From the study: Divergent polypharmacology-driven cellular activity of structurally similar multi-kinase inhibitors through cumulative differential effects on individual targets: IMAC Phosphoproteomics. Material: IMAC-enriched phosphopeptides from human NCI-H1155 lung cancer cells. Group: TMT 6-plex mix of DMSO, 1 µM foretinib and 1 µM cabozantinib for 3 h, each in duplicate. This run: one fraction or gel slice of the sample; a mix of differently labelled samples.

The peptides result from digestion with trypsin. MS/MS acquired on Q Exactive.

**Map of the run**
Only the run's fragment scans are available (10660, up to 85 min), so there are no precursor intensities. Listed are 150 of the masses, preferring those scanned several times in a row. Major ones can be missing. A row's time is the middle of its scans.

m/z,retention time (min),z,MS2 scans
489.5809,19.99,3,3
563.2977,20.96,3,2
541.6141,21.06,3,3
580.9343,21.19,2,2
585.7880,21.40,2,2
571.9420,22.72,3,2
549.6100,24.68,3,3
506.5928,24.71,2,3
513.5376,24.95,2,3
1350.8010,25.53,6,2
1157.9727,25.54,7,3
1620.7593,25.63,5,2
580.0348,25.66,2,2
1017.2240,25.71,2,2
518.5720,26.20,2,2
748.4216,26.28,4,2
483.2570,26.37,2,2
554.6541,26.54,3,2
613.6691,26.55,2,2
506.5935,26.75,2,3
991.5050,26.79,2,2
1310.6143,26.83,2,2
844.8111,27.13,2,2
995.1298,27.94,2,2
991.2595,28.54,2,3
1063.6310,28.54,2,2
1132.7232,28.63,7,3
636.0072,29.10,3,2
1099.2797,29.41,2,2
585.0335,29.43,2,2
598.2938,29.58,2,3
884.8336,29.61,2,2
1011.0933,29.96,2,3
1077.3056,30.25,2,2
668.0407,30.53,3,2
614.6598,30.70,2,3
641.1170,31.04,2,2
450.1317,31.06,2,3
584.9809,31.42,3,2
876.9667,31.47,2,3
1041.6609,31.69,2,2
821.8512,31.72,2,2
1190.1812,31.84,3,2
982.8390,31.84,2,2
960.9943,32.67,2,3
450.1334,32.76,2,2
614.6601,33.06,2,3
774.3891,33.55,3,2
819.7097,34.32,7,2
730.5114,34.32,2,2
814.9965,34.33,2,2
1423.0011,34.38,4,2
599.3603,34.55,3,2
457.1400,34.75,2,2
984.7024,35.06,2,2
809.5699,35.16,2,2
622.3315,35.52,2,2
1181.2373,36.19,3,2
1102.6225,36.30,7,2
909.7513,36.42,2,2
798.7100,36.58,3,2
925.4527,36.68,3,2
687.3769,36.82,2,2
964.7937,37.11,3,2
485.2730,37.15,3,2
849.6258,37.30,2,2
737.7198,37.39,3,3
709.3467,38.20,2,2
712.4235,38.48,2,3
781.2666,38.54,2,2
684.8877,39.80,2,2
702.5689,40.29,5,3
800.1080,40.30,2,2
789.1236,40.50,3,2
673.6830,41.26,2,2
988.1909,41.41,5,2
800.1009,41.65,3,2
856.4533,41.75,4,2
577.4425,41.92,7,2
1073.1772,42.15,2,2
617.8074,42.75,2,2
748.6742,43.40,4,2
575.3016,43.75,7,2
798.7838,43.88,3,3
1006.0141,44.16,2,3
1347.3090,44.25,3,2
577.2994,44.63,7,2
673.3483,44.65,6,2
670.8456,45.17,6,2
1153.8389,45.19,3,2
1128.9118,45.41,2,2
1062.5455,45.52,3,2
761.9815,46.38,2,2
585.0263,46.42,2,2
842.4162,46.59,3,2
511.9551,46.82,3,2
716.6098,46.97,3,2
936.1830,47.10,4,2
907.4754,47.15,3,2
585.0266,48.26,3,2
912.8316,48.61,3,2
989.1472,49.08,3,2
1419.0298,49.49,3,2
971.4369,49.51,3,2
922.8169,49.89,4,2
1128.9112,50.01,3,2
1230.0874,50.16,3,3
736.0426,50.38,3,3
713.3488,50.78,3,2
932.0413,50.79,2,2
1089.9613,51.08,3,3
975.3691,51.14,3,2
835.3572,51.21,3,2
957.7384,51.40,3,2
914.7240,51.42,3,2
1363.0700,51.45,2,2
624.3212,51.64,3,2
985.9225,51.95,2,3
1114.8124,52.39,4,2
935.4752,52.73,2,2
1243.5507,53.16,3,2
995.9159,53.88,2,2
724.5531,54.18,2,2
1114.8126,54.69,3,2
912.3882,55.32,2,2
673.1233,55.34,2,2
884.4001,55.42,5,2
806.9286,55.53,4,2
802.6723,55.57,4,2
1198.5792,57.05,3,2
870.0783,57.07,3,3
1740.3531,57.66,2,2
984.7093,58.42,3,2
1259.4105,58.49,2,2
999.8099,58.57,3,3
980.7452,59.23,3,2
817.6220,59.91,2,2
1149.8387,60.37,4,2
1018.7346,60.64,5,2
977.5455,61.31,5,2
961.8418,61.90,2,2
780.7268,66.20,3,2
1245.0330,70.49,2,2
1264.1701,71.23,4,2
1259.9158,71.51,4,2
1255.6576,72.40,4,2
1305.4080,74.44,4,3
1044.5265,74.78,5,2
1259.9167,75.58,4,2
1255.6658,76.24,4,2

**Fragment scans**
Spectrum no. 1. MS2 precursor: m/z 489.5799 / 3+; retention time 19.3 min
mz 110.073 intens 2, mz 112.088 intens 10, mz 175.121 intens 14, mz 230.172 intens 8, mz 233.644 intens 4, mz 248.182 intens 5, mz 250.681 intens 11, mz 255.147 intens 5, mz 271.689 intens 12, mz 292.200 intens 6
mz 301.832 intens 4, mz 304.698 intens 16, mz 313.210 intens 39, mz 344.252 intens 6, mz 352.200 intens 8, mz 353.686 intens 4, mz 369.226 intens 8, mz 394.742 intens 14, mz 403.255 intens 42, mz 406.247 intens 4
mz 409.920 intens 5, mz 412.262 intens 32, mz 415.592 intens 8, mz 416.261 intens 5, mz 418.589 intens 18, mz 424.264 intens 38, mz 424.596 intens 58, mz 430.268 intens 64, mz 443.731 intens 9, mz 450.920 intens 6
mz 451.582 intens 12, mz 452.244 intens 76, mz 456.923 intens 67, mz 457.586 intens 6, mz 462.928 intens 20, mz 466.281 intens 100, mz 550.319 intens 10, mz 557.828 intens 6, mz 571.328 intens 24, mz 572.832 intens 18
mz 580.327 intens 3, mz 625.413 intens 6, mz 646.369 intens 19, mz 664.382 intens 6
Ion assignments:
175.121: y1 +R
369.226: y3 +PP
466.281: y4 +P
233.644: y4 2+
271.689: b2 2+ +(tmt)-RR
255.147: y2-NH3
352.200: y3-NH3
646.369: y6-H3PO4
625.413: b3-H3PO4
313.210: b3-H3PO4 2+
353.686: b3-NH3 2+
452.244: b5-H3PO4 2+
456.923: prec-H3PO4 3+
112.088: imm(R-NH3)
230.172: tag ion
Putative peptide: (tmt)-RRT(ph)PT(ph)PPPR
Confidence: 0.99
Not ruled out: none found
From: Serine/arginine repetitive matrix protein 1 (SRRM1, Q8IYB3)

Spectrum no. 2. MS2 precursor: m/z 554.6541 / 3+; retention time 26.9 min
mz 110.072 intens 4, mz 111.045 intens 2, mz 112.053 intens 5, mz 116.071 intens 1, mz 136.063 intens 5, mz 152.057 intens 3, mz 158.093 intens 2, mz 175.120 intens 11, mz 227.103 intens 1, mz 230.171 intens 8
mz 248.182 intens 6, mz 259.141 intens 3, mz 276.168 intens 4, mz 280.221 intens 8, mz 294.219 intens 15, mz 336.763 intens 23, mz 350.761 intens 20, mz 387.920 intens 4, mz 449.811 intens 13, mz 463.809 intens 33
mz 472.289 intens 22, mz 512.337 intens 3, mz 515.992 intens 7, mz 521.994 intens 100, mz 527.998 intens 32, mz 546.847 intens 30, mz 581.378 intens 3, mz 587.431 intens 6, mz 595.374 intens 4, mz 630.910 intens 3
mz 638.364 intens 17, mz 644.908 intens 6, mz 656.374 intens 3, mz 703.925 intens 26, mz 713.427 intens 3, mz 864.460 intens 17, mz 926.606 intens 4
Ion assignments:
175.120: y1 +R
276.168: y2 +T
472.289: y4 +PV
587.431: b1 +(tmt)-K(tmt)
294.219: b1 2+
350.761: b2 2+ +I
926.606: b4 +PE
463.809: b4 2+
512.337: b5 2+ +P
158.093: y1-NH3
259.141: y2-NH3
638.364: y6-H3PO4
864.460: y8-H3PO4
546.847: b6-H3PO4 2+
595.374: b7-H3PO4 2+
644.908: b8-H3PO4 2+
521.994: prec-H3PO4 3+
227.103: int PE
230.171: tag ion
Putative peptide: (tmt)-K(tmt)IPEPS(ph)PVTR
Confidence: 0.99
Not ruled out: none found
From: Kinesin-like protein KIF21A (KIF21A, Q7Z4S6)

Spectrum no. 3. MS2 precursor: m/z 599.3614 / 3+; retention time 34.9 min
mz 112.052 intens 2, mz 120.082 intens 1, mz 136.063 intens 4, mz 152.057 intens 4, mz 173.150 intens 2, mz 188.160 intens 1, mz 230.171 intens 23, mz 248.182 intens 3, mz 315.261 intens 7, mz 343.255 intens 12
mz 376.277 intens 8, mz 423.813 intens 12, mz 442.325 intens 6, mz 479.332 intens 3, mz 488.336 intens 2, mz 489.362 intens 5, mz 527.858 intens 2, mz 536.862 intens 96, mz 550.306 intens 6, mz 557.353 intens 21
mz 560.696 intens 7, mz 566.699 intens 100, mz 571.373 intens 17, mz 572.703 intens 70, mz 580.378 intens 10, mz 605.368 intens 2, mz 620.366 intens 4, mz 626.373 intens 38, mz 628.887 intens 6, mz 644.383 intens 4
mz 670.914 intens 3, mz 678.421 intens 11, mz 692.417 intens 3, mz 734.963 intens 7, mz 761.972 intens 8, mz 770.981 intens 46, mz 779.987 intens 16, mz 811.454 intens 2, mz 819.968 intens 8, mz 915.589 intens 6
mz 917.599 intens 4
Ion assignments:
376.277: y1 +K(tmt)
489.362: y2 +L
423.813: y3 2+ +K(tmt)
488.336: y4 2+ +E
536.862: y5 2+ +P
620.366: y6 2+ +S(ph)
343.255: b1 +(tmt)-I
442.325: b2 +V
557.353: b3 +D
479.332: y4-H2O 2+
527.858: y5-H2O 2+
571.373: y6-H3PO4 2+
628.887: y7-H3PO4 2+
678.421: y8-H3PO4 2+
626.373: b4-H3PO4
605.368: b7-H3PO4 2+
315.261: a1
566.699: prec-H3PO4 3+
230.171: tag ion
Putative peptide: (tmt)-IVDS(ph)PEK(tmt)LK(tmt)
Confidence: 0.99
Not ruled out: none found
From: Kinetochore protein Nuf2 (NUF2, Q9BZD4)

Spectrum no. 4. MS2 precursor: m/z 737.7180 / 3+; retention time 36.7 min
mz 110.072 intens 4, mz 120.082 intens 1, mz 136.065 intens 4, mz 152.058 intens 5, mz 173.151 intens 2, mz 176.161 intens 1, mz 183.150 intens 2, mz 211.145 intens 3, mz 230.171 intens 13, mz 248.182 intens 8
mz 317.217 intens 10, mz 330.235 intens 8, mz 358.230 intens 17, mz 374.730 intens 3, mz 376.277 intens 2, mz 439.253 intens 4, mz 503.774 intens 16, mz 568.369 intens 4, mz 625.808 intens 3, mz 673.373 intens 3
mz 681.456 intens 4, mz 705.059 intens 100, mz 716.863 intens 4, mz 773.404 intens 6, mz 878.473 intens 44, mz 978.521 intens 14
Ion assignments:
317.217: y3 2+ +TK(tmt)R
374.730: y4 2+ +D
439.253: y5 2+ +E
503.774: y6 2+ +E
625.808: y8 2+ +ED
358.230: b1 +(tmt)-Q
568.369: b3 +PL
681.456: b4 +L
716.863: y10-H3PO4 2+
773.404: y11-H3PO4 2+
878.473: y13-H3PO4 2+
330.235: a1
705.059: prec-H3PO4 3+
183.150: int PL-CO
211.145: int PL
230.171: tag ion
Putative peptide: (tmt)-QPLLLS(ph)EDEEDTK(tmt)R
Confidence: 0.99
Not ruled out: none found
From: Eukaryotic translation initiation factor 3 subunit C (EIF3C, Q99613) (or a close relative)

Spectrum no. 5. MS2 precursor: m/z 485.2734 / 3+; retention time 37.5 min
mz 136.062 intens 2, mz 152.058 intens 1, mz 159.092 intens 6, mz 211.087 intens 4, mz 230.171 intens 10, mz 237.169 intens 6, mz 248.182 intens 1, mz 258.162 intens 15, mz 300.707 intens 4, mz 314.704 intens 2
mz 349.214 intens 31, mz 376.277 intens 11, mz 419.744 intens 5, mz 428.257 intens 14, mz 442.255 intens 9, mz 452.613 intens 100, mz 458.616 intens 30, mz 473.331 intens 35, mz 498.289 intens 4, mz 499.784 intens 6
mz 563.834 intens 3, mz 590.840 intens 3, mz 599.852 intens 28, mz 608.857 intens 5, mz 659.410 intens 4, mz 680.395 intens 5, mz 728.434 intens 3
Ion assignments:
376.277: y1 +K(tmt)
473.331: y2 +P
237.169: y2 2+
659.410: y3 +W
258.162: b2 2+ +(tmt)-ER
314.704: b3 2+ +L
728.434: y4-H3PO4
498.289: b2-NH3
349.214: b4-H3PO4 2+
442.255: b5-H3PO4 2+
452.613: prec-H3PO4 3+
159.092: imm(W)
230.171: tag ion
Putative peptide: (tmt)-ERLS(ph)WPK(tmt)
Confidence: 0.99
Not ruled out: none found
From: Protein AHNAK2 (AHNAK2, Q8IVF2)

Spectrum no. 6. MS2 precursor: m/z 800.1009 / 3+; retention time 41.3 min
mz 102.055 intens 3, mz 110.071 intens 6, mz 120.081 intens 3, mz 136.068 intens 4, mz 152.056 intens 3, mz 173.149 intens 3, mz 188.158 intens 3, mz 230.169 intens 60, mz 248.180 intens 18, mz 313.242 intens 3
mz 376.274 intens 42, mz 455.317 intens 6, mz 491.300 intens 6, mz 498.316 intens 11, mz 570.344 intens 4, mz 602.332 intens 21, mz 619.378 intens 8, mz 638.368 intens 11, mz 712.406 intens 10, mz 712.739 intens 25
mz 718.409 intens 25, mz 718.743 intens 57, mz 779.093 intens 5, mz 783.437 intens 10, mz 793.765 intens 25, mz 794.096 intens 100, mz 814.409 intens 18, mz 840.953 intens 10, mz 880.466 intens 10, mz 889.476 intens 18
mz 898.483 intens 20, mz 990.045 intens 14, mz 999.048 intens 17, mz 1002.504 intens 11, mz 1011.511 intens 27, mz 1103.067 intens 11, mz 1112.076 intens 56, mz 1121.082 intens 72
Ion assignments:
376.274: y1 +K(tmt)
491.300: y2 +D
638.368: y3 +F
498.316: y4 2+ +K(tmt)
619.378: y6 2+ +IE
602.332: b3 +(ac)-SDK(tmt)
814.409: b5 +PD
102.055: a1
794.096: prec-H2O 3+
570.344: int DK(tmt)P
120.081: imm(F)
230.169: tag ion
Putative peptide: (ac)-SDK(tmt)PDM(ox)AEIEK(tmt)FDK(tmt)
Confidence: 0.99
Not ruled out: none found
From: Thymosin beta-4 (TMSB4X, P62328)

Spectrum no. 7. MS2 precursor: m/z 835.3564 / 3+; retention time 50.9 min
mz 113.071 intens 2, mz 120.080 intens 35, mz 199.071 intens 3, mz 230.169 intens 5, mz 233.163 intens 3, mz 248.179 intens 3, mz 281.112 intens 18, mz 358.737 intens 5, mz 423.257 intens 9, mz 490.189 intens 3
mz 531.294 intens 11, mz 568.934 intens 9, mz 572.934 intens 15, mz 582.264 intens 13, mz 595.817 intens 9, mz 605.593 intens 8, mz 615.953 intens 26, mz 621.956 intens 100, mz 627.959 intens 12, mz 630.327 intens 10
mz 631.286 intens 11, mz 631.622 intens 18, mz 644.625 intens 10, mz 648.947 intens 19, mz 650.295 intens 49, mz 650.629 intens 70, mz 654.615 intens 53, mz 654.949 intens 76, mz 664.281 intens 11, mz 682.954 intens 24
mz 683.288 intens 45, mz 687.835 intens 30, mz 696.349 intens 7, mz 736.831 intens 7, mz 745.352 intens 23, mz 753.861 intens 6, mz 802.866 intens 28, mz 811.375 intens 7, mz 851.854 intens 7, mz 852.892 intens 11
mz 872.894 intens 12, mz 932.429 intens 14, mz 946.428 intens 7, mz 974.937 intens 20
Ion assignments:
281.112: y2 +FD
358.737: b2 2+ +(tmt)-K(tmt)E
423.257: b3 2+ +E
531.294: b5 2+ +SE
595.817: b6 2+ +E
736.831: b8 2+ +S(ph)D
851.854: b10 2+ +DD
630.327: b7-H3PO4 2+
687.835: b8-H3PO4 2+
745.352: b9-H3PO4 2+
802.866: b10-H3PO4 2+
120.080: imm(F)
230.169: tag ion
Putative peptide: (tmt)-K(tmt)EESEES(ph)DDDM(ox)GFGLFD
Confidence: 0.98
Not ruled out: none found
From: Large ribosomal subunit protein P2 (RPLP2, P05387) (or a close relative)

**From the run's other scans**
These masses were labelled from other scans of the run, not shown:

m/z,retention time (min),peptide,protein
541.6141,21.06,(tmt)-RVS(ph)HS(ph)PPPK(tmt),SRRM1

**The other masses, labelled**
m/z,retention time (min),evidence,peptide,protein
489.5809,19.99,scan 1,(tmt)-RRT(ph)PT(ph)PPPR,SRRM1
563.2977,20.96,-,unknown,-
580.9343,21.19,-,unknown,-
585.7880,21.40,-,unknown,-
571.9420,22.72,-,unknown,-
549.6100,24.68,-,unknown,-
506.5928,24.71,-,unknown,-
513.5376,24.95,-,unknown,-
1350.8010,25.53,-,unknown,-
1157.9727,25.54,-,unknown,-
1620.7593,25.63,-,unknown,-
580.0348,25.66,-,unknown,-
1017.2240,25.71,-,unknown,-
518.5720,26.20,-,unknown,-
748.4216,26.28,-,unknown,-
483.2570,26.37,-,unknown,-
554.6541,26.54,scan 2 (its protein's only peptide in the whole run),(tmt)-K(tmt)IPEPS(ph)PVTR,KIF21A (rests on one peptide)
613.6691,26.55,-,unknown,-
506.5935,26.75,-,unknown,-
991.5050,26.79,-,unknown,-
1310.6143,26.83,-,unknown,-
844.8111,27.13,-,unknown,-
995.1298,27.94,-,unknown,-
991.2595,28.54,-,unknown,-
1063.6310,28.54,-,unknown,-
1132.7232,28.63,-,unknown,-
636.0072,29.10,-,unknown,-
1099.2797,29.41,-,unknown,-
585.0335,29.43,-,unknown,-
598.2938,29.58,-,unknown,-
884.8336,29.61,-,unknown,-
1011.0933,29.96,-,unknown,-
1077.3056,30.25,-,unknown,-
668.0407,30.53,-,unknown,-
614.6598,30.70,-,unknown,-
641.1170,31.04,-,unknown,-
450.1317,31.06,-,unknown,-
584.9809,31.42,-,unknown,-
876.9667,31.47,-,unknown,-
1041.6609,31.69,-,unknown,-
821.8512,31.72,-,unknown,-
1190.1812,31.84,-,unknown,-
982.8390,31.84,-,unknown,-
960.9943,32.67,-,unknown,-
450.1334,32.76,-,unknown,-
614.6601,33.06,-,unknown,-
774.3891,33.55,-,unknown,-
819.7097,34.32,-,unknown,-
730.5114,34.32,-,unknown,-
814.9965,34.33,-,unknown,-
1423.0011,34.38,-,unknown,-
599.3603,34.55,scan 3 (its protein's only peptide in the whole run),(tmt)-IVDS(ph)PEK(tmt)LK(tmt),NUF2 (rests on one peptide)
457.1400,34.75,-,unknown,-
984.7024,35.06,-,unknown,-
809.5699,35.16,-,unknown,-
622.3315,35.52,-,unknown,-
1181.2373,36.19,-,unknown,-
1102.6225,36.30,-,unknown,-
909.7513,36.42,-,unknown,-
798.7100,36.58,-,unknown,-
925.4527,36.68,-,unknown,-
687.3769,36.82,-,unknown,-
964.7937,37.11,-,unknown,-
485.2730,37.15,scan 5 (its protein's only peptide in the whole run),(tmt)-ERLS(ph)WPK(tmt),AHNAK2 (rests on one peptide)
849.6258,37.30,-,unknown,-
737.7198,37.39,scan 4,(tmt)-QPLLLS(ph)EDEEDTK(tmt)R,EIF3C (or a close relative)
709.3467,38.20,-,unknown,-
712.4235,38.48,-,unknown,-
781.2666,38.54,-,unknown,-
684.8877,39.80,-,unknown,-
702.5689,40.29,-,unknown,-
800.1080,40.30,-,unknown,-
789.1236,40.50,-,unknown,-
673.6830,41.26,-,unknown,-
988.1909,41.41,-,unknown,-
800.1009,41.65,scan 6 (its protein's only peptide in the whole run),(ac)-SDK(tmt)PDM(ox)AEIEK(tmt)FDK(tmt),TMSB4X (rests on one peptide)
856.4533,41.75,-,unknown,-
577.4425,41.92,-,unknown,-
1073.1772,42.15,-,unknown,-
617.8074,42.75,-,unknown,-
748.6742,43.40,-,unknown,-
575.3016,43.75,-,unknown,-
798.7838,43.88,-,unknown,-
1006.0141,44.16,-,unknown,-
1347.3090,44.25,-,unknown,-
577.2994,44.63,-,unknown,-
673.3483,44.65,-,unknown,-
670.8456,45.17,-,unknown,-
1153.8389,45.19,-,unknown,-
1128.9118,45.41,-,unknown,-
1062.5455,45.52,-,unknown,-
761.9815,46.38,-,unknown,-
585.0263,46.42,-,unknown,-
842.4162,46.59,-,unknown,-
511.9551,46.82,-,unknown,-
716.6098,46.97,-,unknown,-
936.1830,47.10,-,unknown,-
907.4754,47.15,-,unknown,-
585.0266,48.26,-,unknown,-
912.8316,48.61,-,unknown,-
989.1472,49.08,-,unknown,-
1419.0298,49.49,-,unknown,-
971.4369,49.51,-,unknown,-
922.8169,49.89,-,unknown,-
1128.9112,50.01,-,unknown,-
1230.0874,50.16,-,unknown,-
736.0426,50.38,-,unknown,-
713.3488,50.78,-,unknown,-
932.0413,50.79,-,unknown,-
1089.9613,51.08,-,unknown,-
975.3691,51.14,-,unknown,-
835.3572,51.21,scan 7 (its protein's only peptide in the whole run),(tmt)-K(tmt)EESEES(ph)DDDM(ox)GFGLFD,RPLP2 (or a close relative) (rests on one peptide)
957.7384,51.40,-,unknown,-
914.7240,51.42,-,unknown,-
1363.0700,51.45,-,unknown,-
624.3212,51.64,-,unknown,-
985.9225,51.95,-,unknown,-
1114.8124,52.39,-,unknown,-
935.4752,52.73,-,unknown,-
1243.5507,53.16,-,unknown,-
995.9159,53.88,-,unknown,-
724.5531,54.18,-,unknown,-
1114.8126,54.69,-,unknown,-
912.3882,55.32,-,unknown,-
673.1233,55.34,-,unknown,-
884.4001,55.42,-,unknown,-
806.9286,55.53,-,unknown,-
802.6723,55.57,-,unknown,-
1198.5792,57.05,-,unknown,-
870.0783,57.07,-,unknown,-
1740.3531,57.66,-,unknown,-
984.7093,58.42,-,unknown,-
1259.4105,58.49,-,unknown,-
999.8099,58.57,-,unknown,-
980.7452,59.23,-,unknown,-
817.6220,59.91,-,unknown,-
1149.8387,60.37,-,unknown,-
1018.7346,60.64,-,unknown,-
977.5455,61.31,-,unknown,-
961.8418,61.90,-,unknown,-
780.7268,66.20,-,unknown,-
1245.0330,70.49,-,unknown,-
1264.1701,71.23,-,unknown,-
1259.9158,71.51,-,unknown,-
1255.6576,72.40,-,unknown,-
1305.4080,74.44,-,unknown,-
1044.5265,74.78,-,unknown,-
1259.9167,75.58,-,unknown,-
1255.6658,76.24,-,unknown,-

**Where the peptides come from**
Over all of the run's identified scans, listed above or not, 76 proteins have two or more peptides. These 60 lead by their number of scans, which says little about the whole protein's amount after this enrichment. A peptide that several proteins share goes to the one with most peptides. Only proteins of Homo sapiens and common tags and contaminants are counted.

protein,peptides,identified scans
"Serine/arginine repetitive matrix protein 1 (SRRM1, Q8IYB3)",6,15
"Serine/arginine repetitive matrix protein 2 (SRRM2, Q9UQ35)",9,10
"Microtubule-associated protein 1B (MAP1B, P46821)",6,8
"Heterogeneous nuclear ribonucleoprotein M (HNRNPM, P52272)",4,6
"Heat shock protein HSP 90-beta (HSP90AB1, P08238) (or a close relative)",5,5
"Actin, cytoplasmic 1 (ACTB, P60709)",4,5
"Eukaryotic translation initiation factor 3 subunit C (EIF3C, Q99613)",4,5
"Chromosome alignment-maintaining phosphoprotein 1 (CHAMP1, Q96JM3)",3,5
"Pyruvate kinase PKM (PKM, P14618)",3,5
"Eukaryotic initiation factor 4A-I (EIF4A1, P60842) (or a close relative)",2,5
"MARCKS-related protein (MARCKSL1, P49006)",2,5
"Bcl-2-associated transcription factor 1 (BCLAF1, Q9NYF8)",2,5
"Heterogeneous nuclear ribonucleoproteins C1/C2 (HNRNPC, P07910)",4,4
"DNA-dependent protein kinase catalytic subunit (PRKDC, P78527)",4,4
"Proliferation marker protein Ki-67 (MKI67, P46013)",3,4
"ATP-citrate synthase (ACLY, P53396)",3,4
"60 kDa heat shock protein, mitochondrial (HSPD1, P10809)",3,4
"X-ray repair cross-complementing protein 6 (XRCC6, P12956)",3,4
"Elongation factor 2 (EEF2, P13639)",3,4
"Lamin-B1 (LMNB1, P20700)",3,3
"Eukaryotic translation initiation factor 3 subunit A (EIF3A, Q14152)",3,3
"Nucleophosmin (NPM1, P06748)",3,3
"ATP-dependent RNA helicase DDX3X (DDX3X, O00571)",3,3
"Bcl2-associated agonist of cell death (BAD, Q92934)",2,3
"Putative RNA-binding protein 15B (RBM15B, Q8NDT2)",2,3
"Cullin-4B (CUL4B, Q13620)",2,3
"Pyruvate dehydrogenase E1 component subunit alpha, somatic form, mitochondrial (PDHA1, P08559)",2,3
"Histone H3.1 (H3C1, P68431)",2,3
"Nuclear receptor corepressor 2 (NCOR2, Q9Y618)",2,3
"BUD13 homolog (BUD13, Q9BRD0)",2,3
"Hepatoma-derived growth factor (HDGF, P51858)",2,3
"Proteasome subunit alpha type-5 (PSMA5, P28066)",2,3
"Heterogeneous nuclear ribonucleoprotein Q (SYNCRIP, O60506)",2,2
"Lamin-B2 (LMNB2, Q03252)",2,2
"Tubulin beta-4B chain (TUBB4B, P68371) (or a close relative)",2,2
"U3 small nucleolar RNA-associated protein 25 homolog (UTP25, Q68CQ4)",2,2
"Small ribosomal subunit protein eS7 (RPS7, P62081)",2,2
"Uridine-cytidine kinase 2 (UCK2, Q9BZX2)",2,2
"14-3-3 protein beta/alpha (YWHAB, P31946)",2,2
"Cytoplasmic dynein 1 heavy chain 1 (DYNC1H1, Q14204)",2,2
"Elongation factor 1-alpha 1 (EEF1A1, P68104) (or a close relative)",2,2
"Histone H1.4 (H1-4, P10412)",2,2
"Eukaryotic translation initiation factor 4H (EIF4H, Q15056)",2,2
"Nuclear ubiquitous casein and cyclin-dependent kinase substrate 1 (NUCKS1, Q9H1E3)",2,2
"Eukaryotic translation initiation factor 4B (EIF4B, P23588)",2,2
"Peptidyl-prolyl cis-trans isomerase A (PPIA, P62937)",2,2
"E3 SUMO-protein ligase RanBP2 (RANBP2, P49792)",2,2
"Retinoid-binding protein 7 (RBP7, Q96R05)",2,2
"Serine/arginine-rich splicing factor 6 (SRSF6, Q13247)",2,2
"TP53-binding protein 1 (TP53BP1, Q12888)",2,2
"Cyclin-L1 (CCNL1, Q9UK58)",2,2
"Heat shock protein 105 kDa (HSPH1, Q92598)",2,2
"Interleukin enhancer-binding factor 2 (ILF2, Q12905)",2,2
"Myosin-10 (MYH10, P35580)",2,2
"Protein phosphatase 1 regulatory subunit 12A (PPP1R12A, O14974)",2,2
"Rab5 GDP/GTP exchange factor (RABGEF1, Q9UJ41)",2,2
"Regulation of nuclear pre-mRNA domain-containing protein 1B (RPRD1B, Q9NQG5)",2,2
"Small ribosomal subunit protein uS12 (RPS23, P62266)",2,2
"C-1-tetrahydrofolate synthase, cytoplasmic (MTHFD1, P11586)",2,2
"Dedicator of cytokinesis protein 7 (DOCK7, Q96N67)",2,2